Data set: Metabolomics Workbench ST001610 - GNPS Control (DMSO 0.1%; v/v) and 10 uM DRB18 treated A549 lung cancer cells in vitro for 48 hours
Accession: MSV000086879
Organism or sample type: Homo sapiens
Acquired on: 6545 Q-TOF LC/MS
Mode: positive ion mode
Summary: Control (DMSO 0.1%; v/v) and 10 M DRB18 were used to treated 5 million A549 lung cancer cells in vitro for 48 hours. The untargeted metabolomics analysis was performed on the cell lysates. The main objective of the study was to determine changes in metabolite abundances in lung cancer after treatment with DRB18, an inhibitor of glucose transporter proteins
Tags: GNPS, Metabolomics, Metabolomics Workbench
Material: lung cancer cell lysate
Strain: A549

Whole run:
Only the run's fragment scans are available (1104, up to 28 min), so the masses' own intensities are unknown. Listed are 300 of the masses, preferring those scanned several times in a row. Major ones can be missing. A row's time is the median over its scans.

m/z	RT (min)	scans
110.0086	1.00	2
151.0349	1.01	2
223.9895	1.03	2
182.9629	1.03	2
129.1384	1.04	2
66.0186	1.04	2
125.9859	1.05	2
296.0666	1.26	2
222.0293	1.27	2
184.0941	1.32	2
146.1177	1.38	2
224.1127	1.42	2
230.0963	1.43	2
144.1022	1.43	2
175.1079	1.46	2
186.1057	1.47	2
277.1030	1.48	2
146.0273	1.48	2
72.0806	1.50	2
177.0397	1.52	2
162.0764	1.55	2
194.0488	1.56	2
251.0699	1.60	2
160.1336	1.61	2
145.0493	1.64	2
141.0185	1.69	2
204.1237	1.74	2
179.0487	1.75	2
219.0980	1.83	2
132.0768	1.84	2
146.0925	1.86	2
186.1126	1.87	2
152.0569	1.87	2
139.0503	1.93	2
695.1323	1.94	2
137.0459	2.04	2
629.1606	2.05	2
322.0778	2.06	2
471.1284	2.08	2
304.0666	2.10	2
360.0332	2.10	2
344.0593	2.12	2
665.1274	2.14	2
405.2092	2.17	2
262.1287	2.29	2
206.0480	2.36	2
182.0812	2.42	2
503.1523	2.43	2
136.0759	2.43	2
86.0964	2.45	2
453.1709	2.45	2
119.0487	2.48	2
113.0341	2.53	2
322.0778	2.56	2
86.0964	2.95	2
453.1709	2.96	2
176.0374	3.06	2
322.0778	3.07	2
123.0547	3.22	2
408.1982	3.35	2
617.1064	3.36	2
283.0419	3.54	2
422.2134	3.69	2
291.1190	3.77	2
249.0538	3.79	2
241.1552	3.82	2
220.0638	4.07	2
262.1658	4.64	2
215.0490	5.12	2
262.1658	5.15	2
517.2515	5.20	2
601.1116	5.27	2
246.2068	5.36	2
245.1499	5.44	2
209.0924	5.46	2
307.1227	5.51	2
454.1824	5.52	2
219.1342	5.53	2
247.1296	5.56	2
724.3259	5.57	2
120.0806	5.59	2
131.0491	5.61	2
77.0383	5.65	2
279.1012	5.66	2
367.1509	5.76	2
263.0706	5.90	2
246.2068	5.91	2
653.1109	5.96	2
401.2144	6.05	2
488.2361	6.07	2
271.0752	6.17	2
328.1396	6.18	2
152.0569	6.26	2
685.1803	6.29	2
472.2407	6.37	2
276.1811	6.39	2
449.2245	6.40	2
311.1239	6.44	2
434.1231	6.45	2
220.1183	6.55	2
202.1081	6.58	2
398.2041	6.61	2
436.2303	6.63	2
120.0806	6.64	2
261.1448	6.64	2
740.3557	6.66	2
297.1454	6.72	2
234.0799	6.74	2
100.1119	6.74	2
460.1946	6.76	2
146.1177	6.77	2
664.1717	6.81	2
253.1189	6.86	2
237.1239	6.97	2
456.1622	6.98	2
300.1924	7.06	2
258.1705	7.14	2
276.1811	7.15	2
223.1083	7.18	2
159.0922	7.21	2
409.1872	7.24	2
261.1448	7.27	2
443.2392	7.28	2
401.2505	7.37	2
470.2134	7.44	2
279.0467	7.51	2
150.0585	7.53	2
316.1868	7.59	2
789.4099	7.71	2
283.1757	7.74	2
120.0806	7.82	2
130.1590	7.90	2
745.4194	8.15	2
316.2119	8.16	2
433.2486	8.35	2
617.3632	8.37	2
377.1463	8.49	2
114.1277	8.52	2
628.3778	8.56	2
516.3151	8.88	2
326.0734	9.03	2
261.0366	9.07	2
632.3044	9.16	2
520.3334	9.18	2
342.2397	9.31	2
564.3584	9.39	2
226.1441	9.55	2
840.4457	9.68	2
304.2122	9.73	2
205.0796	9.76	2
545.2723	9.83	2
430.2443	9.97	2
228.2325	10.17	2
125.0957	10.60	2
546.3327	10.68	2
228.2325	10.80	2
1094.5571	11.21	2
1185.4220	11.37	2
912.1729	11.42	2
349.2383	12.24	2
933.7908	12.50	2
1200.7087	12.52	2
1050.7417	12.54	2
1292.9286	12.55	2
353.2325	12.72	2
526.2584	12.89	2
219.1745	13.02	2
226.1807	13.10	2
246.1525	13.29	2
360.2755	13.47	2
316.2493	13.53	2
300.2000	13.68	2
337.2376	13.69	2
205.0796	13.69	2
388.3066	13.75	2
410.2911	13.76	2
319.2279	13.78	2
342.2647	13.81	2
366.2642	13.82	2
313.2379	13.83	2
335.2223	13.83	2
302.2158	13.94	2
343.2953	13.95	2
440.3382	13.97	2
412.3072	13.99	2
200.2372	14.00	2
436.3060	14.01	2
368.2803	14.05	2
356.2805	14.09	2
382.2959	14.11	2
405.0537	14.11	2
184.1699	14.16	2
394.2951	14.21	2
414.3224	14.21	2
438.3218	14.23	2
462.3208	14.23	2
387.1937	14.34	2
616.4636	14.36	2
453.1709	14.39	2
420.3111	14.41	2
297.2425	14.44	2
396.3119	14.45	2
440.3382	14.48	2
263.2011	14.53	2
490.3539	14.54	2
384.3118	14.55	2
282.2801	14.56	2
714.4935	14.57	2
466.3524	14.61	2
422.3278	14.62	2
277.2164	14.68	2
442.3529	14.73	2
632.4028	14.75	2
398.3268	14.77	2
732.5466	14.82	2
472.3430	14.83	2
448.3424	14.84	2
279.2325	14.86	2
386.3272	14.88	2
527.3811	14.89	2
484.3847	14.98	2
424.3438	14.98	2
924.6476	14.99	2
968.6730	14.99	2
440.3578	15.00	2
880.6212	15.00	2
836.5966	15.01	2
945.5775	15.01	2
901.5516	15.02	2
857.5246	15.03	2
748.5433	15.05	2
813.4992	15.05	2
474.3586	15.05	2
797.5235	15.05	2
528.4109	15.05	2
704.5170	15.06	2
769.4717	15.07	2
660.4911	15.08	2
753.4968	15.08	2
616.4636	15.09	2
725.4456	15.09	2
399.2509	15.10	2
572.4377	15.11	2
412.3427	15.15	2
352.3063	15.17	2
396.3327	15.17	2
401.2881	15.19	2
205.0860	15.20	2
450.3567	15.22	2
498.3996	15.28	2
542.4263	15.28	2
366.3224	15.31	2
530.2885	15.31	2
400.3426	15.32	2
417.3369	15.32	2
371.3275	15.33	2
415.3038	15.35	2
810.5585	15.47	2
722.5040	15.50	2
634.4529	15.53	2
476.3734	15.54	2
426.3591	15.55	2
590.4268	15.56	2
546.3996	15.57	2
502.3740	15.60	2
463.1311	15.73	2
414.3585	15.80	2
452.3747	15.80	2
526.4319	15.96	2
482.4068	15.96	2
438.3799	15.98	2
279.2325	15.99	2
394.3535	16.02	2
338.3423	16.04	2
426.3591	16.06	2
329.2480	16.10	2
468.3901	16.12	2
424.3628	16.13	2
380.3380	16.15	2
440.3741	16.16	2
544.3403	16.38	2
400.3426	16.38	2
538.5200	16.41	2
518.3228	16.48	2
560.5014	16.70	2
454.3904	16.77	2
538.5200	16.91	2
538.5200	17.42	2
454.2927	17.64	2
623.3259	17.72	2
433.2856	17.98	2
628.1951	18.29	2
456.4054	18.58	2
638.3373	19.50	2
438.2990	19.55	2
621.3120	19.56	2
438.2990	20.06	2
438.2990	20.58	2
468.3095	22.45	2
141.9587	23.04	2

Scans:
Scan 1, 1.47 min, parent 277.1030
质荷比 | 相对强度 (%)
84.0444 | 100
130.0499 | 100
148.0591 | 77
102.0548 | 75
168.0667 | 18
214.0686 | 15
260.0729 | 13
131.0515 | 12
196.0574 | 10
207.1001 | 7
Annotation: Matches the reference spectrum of .gamma.-Glutamyl-L-glutamic Acid. Formula C10H16N2O7, ion [M+H]+, structure NC(CCC(=O)NC(CCC(=O)O)C(=O)O)C(=O)O.

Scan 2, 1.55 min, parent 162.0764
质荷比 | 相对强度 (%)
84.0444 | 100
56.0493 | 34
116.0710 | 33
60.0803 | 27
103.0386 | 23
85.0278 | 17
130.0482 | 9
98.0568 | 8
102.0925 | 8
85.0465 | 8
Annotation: Level 3: C6H11NO4 | [M+H]+ | Glutamic acid gamma methyl ester or isomer | C(=O)(CCC(N)C(=O)O)OC

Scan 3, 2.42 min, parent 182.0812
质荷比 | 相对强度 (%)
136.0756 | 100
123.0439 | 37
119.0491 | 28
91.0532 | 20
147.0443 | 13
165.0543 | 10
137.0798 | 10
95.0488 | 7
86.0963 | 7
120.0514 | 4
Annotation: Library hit: Tyrosine; C9H11NO3; [M+H]+; NC(Cc1ccc(O)cc1)C(=O)O.

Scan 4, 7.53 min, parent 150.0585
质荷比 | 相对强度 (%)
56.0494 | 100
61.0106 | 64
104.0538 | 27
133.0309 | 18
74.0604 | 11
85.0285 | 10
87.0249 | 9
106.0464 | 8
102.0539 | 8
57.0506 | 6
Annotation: Fragment formulas: 133.0309 C5H9O2S+, 61.0106 C2H5S+, 56.0494 C3H6N+. C5H11NO2S, seen as [M+H]+. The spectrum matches Methionine, CSCCC(N)C(=O)O (MSI level 2).

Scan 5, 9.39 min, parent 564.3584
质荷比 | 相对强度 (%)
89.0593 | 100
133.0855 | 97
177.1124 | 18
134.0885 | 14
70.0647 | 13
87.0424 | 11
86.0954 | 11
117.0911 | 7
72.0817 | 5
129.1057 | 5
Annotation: [M+NH4]+ of C24H50O13: dodecaethylene glycol, OCCOCCOCCOCCOCCOCCOCCOCCOCCOCCOCCOCCO. Likely class: Organooxygen compounds.
Structure candidates for C24H50O13 [M+NH4]+, most likely first:
  dodecaethylene glycol, OCCOCCOCCOCCOCCOCCOCCOCCOCCOCCOCCOCCO, p=0.92
  other, p=0.08

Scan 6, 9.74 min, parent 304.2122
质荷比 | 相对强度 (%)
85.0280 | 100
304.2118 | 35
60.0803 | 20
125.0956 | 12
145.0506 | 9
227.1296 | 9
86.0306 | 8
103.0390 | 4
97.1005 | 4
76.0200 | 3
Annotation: Assigned product ions: 125.0956 C8H13O+, 103.0390 C4H7O3+, 85.0280 C4H5O2+, 60.0803 C3H10N+. CAR 8:0;O, C15H29NO5, [M+H]+; acylcarnitine by its class-specific fragments.

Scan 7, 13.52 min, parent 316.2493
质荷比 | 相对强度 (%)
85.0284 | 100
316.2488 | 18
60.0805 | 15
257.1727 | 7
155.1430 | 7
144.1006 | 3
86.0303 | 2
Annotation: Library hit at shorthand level: CAR 10:0 | C17H33NO4 | [M+H]+.

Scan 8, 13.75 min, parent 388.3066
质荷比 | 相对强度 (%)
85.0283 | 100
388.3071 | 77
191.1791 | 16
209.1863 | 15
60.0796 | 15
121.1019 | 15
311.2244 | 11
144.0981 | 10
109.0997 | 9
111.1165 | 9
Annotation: Level 3: CAR 14:0;O | C21H41NO5 | [M+H]+.

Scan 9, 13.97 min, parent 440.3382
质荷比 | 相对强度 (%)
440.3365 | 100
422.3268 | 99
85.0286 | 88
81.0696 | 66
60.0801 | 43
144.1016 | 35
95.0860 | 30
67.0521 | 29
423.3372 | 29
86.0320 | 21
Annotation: Fragments are those of a acylcarnitine. Mass fits CAR 18:2;O, C25H45NO5, as [M+H]+.

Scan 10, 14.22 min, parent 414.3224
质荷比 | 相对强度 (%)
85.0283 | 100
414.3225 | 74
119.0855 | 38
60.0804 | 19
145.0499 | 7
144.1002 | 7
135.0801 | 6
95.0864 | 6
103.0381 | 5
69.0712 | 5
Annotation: Level 3: CAR 16:1;O | C23H43NO5 | [M+H]+.

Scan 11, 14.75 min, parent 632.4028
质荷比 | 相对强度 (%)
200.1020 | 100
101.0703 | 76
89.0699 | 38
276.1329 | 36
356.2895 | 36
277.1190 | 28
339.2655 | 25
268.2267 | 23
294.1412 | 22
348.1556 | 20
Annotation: Tentatively CCCCCCCCCCCCCC(=O)NCC(=O)NC(C)C(=O)NC(CCC(N)=O)C(=O)NC(Cc1ccccc1)C(=O)O or a related isomer (C33H53N5O7, [M+H]+).

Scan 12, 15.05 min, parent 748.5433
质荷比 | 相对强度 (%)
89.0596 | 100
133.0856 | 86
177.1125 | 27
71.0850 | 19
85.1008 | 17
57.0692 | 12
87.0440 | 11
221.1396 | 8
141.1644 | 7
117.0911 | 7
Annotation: Peaks explained: 177.1125 C8H17O4+, 133.0856 C6H13O3+, 89.0596 C4H9O2+. Tentatively CCCCCCCCCCOCCOCCOCCOCCOCCOCCOCCOCCOCCOCCOCCOCCOCCO or a related isomer (C36H74O14, [M+NH4]+).

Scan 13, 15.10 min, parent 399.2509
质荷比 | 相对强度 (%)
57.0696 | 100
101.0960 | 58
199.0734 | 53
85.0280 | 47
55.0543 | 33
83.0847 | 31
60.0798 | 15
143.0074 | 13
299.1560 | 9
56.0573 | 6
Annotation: [M+H]+ of C18H39O7P: Tri(butoxyethyl)phosphate, CCCCOCCOP(=O)(OCCOCCCC)OCCOCCCC. Likely class: Organic phosphoric acids and derivatives.
Structure candidates for C18H39O7P [M+H]+, most likely first:
  Tri(butoxyethyl)phosphate, CCCCOCCOP(=O)(OCCOCCCC)OCCOCCCC, p=0.92
  other, p=0.08

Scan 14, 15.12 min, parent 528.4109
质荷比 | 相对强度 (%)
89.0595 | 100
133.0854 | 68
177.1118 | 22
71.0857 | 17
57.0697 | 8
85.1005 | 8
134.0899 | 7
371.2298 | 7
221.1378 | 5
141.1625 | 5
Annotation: Assigned ions: 177.1118 C8H17O4+, 133.0854 C6H13O3+, 89.0595 C4H9O2+, 85.1005 C6H13+, 71.0857 C5H11+, 57.0697 C4H9+. Tentatively CCCCCCCCCCOCCOCCOCCOCCOCCOCCOCCOCCO or a related isomer (C26H54O9, [M+NH4]+).

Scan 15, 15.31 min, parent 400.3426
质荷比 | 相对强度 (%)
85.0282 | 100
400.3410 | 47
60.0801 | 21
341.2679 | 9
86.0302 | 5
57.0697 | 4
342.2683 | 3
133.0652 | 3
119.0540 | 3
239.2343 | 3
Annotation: Fragment formulas: 341.2679 C20H37O4+, 85.0282 C4H5O2+, 60.0801 C3H10N+. acylcarnitine; CAR 16:0; C23H45NO4; [M+H]+. Branching and the place of the chain on the backbone are not determined.

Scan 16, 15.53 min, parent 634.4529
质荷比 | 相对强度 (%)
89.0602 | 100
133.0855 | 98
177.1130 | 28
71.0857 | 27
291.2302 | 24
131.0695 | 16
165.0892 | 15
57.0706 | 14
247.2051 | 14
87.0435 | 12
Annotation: Peaks explained: 133.0855 C6H13O3+, 89.0602 C4H9O2+, 71.0857 C5H11+. Tentative: Nonoxynol-9 (C33H60O10, [M+NH4]+), CCCCCCCCCc1ccc(OCCOCCOCCOCCOCCOCCOCCOCCOCCO)cc1, or a close isomer.

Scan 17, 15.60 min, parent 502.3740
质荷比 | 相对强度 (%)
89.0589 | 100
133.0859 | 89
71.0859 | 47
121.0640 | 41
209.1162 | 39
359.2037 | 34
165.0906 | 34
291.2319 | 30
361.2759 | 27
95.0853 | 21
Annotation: Tentatively CCCCCCCCCc1ccc(OCCOCCOCCOCCOCCOCCO)cc1 (C27H48O7, [M+NH4]+). This scan alone may not settle the call.
Structure candidates for C27H48O7 [M+NH4]+, most likely first:
  CCCCCCCCCc1ccc(OCCOCCOCCOCCOCCOCCO)cc1, p=0.59
  CCCCCCCCCc1ccccc1OCCOCCOCCOCCOCCOCCO, p=0.04
  other, p=0.37

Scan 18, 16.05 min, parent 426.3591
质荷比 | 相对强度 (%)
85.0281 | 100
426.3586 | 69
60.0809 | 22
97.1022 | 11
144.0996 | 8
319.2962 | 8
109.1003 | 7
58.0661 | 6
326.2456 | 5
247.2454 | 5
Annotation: Fragments: 109.1003 C8H13+, 85.0281 C4H5O2+, 60.0809 C3H10N+. acylcarnitine; CAR 18:1; C25H47NO4; [M+H]+. Double-bond position and branching are not determined.

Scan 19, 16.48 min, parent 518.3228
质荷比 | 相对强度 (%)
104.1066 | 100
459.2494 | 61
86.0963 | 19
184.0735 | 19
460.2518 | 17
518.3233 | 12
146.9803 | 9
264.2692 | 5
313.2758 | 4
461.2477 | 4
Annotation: Losses: C3H9N (trimethylamine) to 459.2494. Diagnostic: 104.1066 choline. LPC 16:0, C24H50NO7P, [M+Na]+ (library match). The spectrum gives chain length, not branching or attachment site.

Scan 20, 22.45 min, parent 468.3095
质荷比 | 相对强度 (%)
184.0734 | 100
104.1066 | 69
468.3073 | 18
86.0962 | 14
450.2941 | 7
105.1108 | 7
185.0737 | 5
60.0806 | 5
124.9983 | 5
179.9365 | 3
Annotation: [M+H]+ of LPC 14:0, C22H46NO7P (rule-based lipid annotation).

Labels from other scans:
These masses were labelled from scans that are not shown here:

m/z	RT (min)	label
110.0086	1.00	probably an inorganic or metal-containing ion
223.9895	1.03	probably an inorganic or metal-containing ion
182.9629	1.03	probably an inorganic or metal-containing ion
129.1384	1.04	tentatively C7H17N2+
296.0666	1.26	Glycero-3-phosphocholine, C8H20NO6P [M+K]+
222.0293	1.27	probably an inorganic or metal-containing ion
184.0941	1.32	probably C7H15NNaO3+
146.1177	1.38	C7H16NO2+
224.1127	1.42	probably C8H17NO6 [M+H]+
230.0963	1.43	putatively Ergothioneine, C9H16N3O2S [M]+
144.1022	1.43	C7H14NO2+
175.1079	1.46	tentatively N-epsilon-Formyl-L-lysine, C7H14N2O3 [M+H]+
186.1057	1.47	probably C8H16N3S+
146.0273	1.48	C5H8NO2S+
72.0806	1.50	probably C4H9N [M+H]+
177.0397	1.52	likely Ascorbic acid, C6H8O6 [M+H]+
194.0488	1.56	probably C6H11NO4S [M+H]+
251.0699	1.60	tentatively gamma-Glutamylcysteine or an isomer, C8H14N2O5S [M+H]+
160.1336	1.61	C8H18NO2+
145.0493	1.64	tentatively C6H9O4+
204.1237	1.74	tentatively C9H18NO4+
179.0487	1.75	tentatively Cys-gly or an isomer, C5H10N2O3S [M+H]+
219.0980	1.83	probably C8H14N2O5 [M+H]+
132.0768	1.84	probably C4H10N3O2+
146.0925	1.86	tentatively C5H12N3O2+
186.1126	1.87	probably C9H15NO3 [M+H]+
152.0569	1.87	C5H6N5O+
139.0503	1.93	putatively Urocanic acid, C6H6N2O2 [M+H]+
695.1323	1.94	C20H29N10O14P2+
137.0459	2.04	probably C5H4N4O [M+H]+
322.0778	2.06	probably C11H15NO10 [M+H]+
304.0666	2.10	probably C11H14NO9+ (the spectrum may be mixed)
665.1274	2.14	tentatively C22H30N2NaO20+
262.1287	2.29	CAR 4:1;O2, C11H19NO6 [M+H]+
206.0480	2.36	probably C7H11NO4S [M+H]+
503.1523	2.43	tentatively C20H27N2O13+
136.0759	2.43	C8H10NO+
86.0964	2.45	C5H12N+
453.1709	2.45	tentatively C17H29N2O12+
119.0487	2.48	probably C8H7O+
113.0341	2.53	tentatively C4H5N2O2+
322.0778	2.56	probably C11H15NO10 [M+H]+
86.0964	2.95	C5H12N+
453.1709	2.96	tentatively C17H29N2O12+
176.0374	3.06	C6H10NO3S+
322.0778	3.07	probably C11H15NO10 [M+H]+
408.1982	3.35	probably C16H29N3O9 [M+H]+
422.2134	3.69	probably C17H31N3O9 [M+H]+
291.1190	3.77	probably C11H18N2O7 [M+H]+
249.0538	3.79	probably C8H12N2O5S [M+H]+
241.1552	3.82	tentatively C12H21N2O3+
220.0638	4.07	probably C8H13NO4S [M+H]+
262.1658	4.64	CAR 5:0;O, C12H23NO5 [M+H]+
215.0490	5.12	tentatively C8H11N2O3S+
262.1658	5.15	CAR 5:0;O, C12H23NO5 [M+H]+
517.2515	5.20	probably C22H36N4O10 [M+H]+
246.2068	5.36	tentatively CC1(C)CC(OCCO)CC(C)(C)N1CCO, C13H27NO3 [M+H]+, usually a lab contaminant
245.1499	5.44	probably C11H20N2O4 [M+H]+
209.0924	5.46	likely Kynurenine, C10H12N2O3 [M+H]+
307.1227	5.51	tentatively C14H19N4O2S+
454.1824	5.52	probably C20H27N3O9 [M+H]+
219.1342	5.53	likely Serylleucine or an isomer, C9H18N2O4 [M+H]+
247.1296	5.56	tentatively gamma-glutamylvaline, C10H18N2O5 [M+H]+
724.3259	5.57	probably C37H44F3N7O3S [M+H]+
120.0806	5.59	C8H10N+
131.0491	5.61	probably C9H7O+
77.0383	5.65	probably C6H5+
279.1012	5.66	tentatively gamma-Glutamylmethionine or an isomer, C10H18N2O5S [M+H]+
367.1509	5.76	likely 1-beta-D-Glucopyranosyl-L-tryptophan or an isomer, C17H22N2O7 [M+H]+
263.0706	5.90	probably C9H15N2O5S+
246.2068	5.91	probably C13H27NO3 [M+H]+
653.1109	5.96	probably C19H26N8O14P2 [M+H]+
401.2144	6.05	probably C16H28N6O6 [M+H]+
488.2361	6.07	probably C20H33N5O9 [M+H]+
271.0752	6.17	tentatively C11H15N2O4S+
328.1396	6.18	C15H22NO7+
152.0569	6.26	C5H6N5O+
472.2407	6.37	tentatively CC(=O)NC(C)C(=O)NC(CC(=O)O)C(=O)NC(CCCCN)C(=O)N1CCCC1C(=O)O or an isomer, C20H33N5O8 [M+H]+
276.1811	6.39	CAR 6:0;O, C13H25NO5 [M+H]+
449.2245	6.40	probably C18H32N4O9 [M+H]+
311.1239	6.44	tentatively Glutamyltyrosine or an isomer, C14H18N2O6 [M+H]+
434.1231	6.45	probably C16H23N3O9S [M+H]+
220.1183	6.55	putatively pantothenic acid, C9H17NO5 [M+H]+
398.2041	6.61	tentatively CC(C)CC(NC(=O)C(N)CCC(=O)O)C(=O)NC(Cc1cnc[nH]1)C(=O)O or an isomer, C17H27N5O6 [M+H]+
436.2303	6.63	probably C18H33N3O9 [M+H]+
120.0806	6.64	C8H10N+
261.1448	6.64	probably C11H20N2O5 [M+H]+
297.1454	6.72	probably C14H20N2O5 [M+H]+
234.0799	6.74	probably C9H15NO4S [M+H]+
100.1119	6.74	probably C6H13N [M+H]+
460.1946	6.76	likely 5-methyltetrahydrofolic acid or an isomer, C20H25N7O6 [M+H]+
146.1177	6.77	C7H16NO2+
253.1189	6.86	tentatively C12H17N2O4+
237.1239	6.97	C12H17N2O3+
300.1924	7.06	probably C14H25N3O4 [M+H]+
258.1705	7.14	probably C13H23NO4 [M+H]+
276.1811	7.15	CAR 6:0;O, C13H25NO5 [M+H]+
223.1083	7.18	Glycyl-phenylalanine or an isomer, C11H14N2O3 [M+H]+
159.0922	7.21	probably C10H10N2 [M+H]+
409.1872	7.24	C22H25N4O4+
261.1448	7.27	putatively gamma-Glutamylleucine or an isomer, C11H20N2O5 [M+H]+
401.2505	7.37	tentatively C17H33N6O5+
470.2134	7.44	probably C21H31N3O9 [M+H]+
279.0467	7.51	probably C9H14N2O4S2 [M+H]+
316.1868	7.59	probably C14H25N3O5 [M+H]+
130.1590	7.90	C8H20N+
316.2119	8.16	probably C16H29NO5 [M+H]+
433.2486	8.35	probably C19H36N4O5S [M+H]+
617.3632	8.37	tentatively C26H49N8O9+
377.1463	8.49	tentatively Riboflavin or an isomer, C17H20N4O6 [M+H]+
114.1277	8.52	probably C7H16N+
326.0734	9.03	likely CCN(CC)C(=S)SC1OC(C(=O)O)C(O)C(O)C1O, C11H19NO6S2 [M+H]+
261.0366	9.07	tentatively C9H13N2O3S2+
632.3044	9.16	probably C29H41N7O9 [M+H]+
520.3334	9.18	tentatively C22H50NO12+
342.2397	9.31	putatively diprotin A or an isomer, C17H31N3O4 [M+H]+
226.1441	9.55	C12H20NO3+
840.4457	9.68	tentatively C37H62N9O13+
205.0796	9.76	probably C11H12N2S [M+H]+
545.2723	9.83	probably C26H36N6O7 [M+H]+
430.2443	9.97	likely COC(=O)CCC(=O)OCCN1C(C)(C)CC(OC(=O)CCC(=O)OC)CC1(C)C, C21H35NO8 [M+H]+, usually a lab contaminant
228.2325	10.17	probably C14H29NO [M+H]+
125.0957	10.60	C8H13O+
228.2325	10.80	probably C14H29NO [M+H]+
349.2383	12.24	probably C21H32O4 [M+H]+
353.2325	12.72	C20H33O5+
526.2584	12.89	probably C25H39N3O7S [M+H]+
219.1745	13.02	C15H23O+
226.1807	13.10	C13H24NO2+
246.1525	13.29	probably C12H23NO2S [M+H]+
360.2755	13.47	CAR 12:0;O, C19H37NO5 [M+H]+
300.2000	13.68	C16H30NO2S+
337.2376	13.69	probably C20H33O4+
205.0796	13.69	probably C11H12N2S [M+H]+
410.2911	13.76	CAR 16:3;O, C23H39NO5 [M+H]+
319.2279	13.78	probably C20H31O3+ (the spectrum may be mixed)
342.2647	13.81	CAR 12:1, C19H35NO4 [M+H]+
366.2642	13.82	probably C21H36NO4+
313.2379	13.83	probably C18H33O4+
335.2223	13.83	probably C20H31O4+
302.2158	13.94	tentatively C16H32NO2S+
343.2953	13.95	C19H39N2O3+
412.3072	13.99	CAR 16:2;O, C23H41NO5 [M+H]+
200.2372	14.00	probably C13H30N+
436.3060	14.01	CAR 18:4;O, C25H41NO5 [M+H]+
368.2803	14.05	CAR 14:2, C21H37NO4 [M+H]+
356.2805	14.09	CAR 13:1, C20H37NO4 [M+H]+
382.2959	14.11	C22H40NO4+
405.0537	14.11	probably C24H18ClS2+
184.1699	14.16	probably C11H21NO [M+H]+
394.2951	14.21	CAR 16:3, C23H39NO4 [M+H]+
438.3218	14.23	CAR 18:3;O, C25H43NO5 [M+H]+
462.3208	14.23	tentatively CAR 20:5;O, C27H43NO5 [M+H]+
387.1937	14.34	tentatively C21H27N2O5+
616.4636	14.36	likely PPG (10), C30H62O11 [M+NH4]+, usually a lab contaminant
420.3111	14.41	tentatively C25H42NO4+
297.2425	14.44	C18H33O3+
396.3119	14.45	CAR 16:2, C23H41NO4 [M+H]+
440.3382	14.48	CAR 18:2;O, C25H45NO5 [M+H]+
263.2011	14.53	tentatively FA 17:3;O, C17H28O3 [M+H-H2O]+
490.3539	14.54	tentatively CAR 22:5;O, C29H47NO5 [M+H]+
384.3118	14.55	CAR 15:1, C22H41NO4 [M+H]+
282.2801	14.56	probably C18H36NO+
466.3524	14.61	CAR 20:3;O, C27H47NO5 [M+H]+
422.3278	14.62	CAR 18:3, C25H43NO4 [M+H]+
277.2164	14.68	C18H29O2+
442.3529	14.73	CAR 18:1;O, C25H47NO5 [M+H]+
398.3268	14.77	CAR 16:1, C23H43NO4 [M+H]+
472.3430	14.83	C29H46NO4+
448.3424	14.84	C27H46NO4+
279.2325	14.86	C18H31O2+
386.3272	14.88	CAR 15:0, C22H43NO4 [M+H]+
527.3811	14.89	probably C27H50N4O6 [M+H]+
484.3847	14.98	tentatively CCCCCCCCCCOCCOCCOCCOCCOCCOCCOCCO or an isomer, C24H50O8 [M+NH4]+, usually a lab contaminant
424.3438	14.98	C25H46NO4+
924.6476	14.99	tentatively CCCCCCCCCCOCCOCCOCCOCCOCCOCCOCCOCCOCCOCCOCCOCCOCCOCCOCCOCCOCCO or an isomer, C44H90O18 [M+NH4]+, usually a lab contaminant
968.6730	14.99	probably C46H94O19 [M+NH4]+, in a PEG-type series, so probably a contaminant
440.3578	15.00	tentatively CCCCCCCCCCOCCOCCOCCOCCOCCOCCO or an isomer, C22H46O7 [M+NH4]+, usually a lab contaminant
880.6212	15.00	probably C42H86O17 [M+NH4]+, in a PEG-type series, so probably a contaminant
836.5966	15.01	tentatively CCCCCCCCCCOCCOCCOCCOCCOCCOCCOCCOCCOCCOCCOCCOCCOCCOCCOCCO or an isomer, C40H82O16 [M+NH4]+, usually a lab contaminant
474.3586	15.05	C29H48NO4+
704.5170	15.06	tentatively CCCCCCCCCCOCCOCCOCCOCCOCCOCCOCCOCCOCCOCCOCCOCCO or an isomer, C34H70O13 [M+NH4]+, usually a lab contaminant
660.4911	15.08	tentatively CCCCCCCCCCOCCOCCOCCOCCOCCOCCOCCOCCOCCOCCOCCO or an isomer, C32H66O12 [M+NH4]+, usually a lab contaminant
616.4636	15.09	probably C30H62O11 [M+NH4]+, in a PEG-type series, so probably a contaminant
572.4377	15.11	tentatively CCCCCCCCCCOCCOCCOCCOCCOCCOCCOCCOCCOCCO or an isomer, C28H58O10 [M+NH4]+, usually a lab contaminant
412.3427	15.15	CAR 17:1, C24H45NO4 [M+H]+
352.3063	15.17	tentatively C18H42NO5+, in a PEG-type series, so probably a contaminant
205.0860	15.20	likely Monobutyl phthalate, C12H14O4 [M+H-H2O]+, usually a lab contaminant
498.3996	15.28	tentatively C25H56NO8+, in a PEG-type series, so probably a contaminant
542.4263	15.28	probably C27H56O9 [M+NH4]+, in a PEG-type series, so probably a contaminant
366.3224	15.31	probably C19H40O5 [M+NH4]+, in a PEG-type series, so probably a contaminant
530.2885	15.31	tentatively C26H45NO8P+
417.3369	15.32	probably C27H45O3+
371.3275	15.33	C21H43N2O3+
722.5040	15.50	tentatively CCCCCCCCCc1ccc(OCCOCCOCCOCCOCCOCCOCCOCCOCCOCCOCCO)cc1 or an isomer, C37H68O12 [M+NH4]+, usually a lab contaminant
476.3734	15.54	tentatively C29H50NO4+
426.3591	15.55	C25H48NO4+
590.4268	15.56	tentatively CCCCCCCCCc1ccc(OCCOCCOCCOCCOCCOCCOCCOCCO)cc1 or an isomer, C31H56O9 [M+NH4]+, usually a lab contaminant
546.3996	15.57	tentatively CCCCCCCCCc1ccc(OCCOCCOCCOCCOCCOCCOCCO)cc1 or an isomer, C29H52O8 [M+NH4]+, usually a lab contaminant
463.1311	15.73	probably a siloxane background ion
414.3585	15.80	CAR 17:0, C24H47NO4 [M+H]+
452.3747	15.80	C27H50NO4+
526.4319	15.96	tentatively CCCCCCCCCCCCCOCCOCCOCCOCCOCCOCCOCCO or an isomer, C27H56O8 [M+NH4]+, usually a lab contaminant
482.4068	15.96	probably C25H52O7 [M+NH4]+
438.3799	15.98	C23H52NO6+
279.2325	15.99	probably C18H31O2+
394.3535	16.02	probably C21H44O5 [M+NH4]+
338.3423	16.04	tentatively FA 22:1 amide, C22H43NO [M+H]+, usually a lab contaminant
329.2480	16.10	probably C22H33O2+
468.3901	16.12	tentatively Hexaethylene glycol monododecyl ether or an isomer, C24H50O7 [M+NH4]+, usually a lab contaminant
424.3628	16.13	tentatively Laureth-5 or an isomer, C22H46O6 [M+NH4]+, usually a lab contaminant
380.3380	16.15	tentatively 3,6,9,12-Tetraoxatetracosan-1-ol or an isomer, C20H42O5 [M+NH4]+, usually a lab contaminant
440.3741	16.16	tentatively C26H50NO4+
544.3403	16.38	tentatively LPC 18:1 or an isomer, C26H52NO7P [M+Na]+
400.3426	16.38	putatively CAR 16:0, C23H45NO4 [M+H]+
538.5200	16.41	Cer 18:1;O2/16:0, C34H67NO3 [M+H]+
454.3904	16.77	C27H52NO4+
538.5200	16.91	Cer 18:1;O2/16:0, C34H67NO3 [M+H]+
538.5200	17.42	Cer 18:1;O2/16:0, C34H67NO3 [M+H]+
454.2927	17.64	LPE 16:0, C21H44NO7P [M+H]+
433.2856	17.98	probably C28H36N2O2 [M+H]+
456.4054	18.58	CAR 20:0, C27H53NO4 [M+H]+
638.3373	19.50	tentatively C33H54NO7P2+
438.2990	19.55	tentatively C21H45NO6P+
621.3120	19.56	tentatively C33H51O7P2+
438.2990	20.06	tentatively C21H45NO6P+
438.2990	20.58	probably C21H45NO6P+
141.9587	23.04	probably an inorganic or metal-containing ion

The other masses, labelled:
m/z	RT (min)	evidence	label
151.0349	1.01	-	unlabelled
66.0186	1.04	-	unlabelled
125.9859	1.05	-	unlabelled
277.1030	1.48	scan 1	putatively .gamma.-Glutamyl-L-glutamic Acid, C10H16N2O7 [M+H]+
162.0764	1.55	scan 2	tentatively Glutamic acid gamma methyl ester or an isomer, C6H11NO4 [M+H]+
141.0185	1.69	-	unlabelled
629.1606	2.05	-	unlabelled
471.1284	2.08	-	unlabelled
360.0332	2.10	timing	probably [M+K]+ of the molecule that gives 322.0778 (C11H15NO10)
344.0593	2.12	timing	probably [M+Na]+ of the molecule that gives 322.0778 (C11H15NO10)
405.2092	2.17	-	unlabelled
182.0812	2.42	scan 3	putatively Tyrosine, C9H11NO3 [M+H]+
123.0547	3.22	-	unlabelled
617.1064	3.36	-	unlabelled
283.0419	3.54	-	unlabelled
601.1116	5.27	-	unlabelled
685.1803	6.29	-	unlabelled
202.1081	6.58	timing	probably [M+H-H2O]+ of the molecule that gives 220.1183 (putatively pantothenic acid)
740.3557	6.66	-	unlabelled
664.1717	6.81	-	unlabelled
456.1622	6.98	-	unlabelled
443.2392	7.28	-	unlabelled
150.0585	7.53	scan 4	putatively Methionine, C5H11NO2S [M+H]+
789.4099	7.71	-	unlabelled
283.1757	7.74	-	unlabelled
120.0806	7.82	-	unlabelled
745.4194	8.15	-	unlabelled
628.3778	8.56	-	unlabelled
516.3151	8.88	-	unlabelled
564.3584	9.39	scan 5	dodecaethylene glycol, C24H50O13 [M+NH4]+, usually a lab contaminant
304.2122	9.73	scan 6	CAR 8:0;O, C15H29NO5 [M+H]+
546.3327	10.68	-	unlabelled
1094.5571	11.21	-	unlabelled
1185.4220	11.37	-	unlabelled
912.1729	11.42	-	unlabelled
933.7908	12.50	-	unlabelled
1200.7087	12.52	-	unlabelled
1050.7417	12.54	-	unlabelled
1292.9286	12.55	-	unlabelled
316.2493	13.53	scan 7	putatively CAR 10:0, C17H33NO4 [M+H]+
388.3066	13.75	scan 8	CAR 14:0;O, C21H41NO5 [M+H]+
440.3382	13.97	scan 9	CAR 18:2;O, C25H45NO5 [M+H]+
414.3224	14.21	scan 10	CAR 16:1;O, C23H43NO5 [M+H]+
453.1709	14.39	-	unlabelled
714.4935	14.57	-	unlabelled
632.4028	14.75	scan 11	tentatively CCCCCCCCCCCCCC(=O)NCC(=O)NC(C)C(=O)NC(CCC(N)=O)C(=O)NC(Cc1ccccc1)C(=O)O or an isomer, C33H53N5O7 [M+H]+
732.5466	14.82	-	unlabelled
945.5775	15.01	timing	probably [M+K]+ of the molecule that gives 924.6476 (C44H90O18), usually a lab contaminant
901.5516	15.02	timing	probably [M+K]+ of the molecule that gives 880.6212 (C42H86O17), in a PEG-type series, so probably a contaminant
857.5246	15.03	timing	probably [M+K]+ of the molecule that gives 836.5966 (C40H82O16), usually a lab contaminant
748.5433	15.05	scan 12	tentatively CCCCCCCCCCOCCOCCOCCOCCOCCOCCOCCOCCOCCOCCOCCOCCOCCO or an isomer, C36H74O14 [M+NH4]+, usually a lab contaminant
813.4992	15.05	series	probably a PEG-type polymer or detergent, in a series 44.026 Da apart in neutral mass
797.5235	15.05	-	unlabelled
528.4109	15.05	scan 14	tentatively CCCCCCCCCCOCCOCCOCCOCCOCCOCCOCCOCCO or an isomer, C26H54O9 [M+NH4]+, usually a lab contaminant
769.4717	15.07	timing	probably [M+K]+ of the molecule that gives 748.5433 (C36H74O14), usually a lab contaminant
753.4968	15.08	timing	probably [M+Na]+ of the molecule that gives 748.5433 (C36H74O14), usually a lab contaminant
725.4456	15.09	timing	probably [M+K]+ of the molecule that gives 704.5170 (C34H70O13), usually a lab contaminant
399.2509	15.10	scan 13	Tri(butoxyethyl)phosphate, C18H39O7P [M+H]+, usually a lab contaminant
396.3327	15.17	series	probably a PEG-type polymer or detergent, in a series 44.026 Da apart in neutral mass
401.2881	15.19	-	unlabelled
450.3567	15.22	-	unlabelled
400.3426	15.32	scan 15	CAR 16:0, C23H45NO4 [M+H]+
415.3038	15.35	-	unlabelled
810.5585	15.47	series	probably a PEG-type polymer or detergent, in a series 44.026 Da apart in neutral mass
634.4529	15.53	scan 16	tentatively Nonoxynol-9 or an isomer, C33H60O10 [M+NH4]+, usually a lab contaminant
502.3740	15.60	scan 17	tentatively CCCCCCCCCc1ccc(OCCOCCOCCOCCOCCOCCO)cc1, C27H48O7 [M+NH4]+, usually a lab contaminant
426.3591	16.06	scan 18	CAR 18:1, C25H47NO4 [M+H]+
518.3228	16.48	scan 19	putatively LPC 16:0, C24H50NO7P [M+Na]+
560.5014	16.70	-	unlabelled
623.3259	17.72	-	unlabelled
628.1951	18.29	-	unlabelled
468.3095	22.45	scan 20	LPC 14:0, C22H46NO7P [M+H]+

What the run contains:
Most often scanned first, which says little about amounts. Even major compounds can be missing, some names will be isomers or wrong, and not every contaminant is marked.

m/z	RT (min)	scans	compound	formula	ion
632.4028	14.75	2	tentatively CCCCCCCCCCCCCC(=O)NCC(=O)NC(C)C(=O)NC(CCC(N)=O)C(=O)NC(Cc1ccccc1)C(=O)O or an isomer	C33H53N5O7	[M+H]+
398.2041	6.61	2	tentatively CC(C)CC(NC(=O)C(N)CCC(=O)O)C(=O)NC(Cc1cnc[nH]1)C(=O)O or an isomer	C17H27N5O6	[M+H]+
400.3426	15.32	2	CAR 16:0	C23H45NO4	[M+H]+
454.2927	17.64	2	LPE 16:0	C21H44NO7P	[M+H]+
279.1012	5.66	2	tentatively gamma-Glutamylmethionine or an isomer	C10H18N2O5S	[M+H]+
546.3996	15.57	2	tentatively CCCCCCCCCc1ccc(OCCOCCOCCOCCOCCOCCOCCO)cc1 or an isomer, usually a lab contaminant	C29H52O8	[M+NH4]+
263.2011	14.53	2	tentatively FA 17:3;O	C17H28O3	[M+H-H2O]+
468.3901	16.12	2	tentatively Hexaethylene glycol monododecyl ether or an isomer, usually a lab contaminant	C24H50O7	[M+NH4]+
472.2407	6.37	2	tentatively CC(=O)NC(C)C(=O)NC(CC(=O)O)C(=O)NC(CCCCN)C(=O)N1CCCC1C(=O)O or an isomer	C20H33N5O8	[M+H]+
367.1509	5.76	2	likely 1-beta-D-Glucopyranosyl-L-tryptophan or an isomer	C17H22N2O7	[M+H]+
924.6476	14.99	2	tentatively CCCCCCCCCCOCCOCCOCCOCCOCCOCCOCCOCCOCCOCCOCCOCCOCCOCCOCCOCCOCCO or an isomer, usually a lab contaminant	C44H90O18	[M+NH4]+
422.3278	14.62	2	CAR 18:3	C25H43NO4	[M+H]+
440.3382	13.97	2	CAR 18:2;O	C25H45NO5	[M+H]+
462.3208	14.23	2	tentatively CAR 20:5;O	C27H43NO5	[M+H]+
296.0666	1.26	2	Glycero-3-phosphocholine	C8H20NO6P	[M+K]+
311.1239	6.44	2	tentatively Glutamyltyrosine or an isomer	C14H18N2O6	[M+H]+
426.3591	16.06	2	CAR 18:1	C25H47NO4	[M+H]+
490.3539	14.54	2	tentatively CAR 22:5;O	C29H47NO5	[M+H]+
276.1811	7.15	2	CAR 6:0;O	C13H25NO5	[M+H]+
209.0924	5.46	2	likely Kynurenine	C10H12N2O3	[M+H]+
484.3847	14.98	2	tentatively CCCCCCCCCCOCCOCCOCCOCCOCCOCCOCCO or an isomer, usually a lab contaminant	C24H50O8	[M+NH4]+
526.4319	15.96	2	tentatively CCCCCCCCCCCCCOCCOCCOCCOCCOCCOCCOCCO or an isomer, usually a lab contaminant	C27H56O8	[M+NH4]+
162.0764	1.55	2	tentatively Glutamic acid gamma methyl ester or an isomer	C6H11NO4	[M+H]+
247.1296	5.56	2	tentatively gamma-glutamylvaline	C10H18N2O5	[M+H]+
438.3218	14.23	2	CAR 18:3;O	C25H43NO5	[M+H]+
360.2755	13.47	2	CAR 12:0;O	C19H37NO5	[M+H]+
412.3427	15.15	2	CAR 17:1	C24H45NO4	[M+H]+
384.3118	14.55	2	CAR 15:1	C22H41NO4	[M+H]+
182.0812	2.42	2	putatively Tyrosine	C9H11NO3	[M+H]+
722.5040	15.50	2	tentatively CCCCCCCCCc1ccc(OCCOCCOCCOCCOCCOCCOCCOCCOCCOCCOCCO)cc1 or an isomer, usually a lab contaminant	C37H68O12	[M+NH4]+
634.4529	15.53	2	tentatively Nonoxynol-9 or an isomer, usually a lab contaminant	C33H60O10	[M+NH4]+
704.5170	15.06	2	tentatively CCCCCCCCCCOCCOCCOCCOCCOCCOCCOCCOCCOCCOCCOCCOCCO or an isomer, usually a lab contaminant	C34H70O13	[M+NH4]+
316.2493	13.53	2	putatively CAR 10:0	C17H33NO4	[M+H]+
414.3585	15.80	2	CAR 17:0	C24H47NO4	[M+H]+
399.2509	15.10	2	Tri(butoxyethyl)phosphate, usually a lab contaminant	C18H39O7P	[M+H]+
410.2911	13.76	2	CAR 16:3;O	C23H39NO5	[M+H]+
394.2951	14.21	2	CAR 16:3	C23H39NO4	[M+H]+
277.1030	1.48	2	putatively .gamma.-Glutamyl-L-glutamic Acid	C10H16N2O7	[M+H]+
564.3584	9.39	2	dodecaethylene glycol, usually a lab contaminant	C24H50O13	[M+NH4]+
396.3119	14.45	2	CAR 16:2	C23H41NO4	[M+H]+
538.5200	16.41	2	Cer 18:1;O2/16:0	C34H67NO3	[M+H]+
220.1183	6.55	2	putatively pantothenic acid	C9H17NO5	[M+H]+
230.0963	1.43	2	putatively Ergothioneine	C9H16N3O2S	[M]+
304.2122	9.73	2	CAR 8:0;O	C15H29NO5	[M+H]+
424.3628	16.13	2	tentatively Laureth-5 or an isomer, usually a lab contaminant	C22H46O6	[M+NH4]+
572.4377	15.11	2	tentatively CCCCCCCCCCOCCOCCOCCOCCOCCOCCOCCOCCOCCO or an isomer, usually a lab contaminant	C28H58O10	[M+NH4]+
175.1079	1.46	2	tentatively N-epsilon-Formyl-L-lysine	C7H14N2O3	[M+H]+
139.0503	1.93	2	putatively Urocanic acid	C6H6N2O2	[M+H]+
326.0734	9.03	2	likely CCN(CC)C(=S)SC1OC(C(=O)O)C(O)C(O)C1O	C11H19NO6S2	[M+H]+
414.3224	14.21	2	CAR 16:1;O	C23H43NO5	[M+H]+
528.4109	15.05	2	tentatively CCCCCCCCCCOCCOCCOCCOCCOCCOCCOCCOCCO or an isomer, usually a lab contaminant	C26H54O9	[M+NH4]+
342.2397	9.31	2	putatively diprotin A or an isomer	C17H31N3O4	[M+H]+
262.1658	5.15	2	CAR 5:0;O	C12H23NO5	[M+H]+
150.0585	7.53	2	putatively Methionine	C5H11NO2S	[M+H]+
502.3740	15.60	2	tentatively CCCCCCCCCc1ccc(OCCOCCOCCOCCOCCOCCO)cc1, usually a lab contaminant	C27H48O7	[M+NH4]+
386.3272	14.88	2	CAR 15:0	C22H43NO4	[M+H]+
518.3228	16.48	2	putatively LPC 16:0	C24H50NO7P	[M+Na]+
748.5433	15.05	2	tentatively CCCCCCCCCCOCCOCCOCCOCCOCCOCCOCCOCCOCCOCCOCCOCCOCCO or an isomer, usually a lab contaminant	C36H74O14	[M+NH4]+
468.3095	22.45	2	LPC 14:0	C22H46NO7P	[M+H]+
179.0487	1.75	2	tentatively Cys-gly or an isomer	C5H10N2O3S	[M+H]+
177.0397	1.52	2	likely Ascorbic acid	C6H8O6	[M+H]+
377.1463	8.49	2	tentatively Riboflavin or an isomer	C17H20N4O6	[M+H]+
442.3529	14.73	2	CAR 18:1;O	C25H47NO5	[M+H]+
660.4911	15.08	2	tentatively CCCCCCCCCCOCCOCCOCCOCCOCCOCCOCCOCCOCCOCCOCCO or an isomer, usually a lab contaminant	C32H66O12	[M+NH4]+
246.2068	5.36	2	tentatively CC1(C)CC(OCCO)CC(C)(C)N1CCO, usually a lab contaminant	C13H27NO3	[M+H]+
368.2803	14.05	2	CAR 14:2	C21H37NO4	[M+H]+
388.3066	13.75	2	CAR 14:0;O	C21H41NO5	[M+H]+
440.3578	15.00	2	tentatively CCCCCCCCCCOCCOCCOCCOCCOCCOCCO or an isomer, usually a lab contaminant	C22H46O7	[M+NH4]+
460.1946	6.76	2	likely 5-methyltetrahydrofolic acid or an isomer	C20H25N7O6	[M+H]+
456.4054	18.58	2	CAR 20:0	C27H53NO4	[M+H]+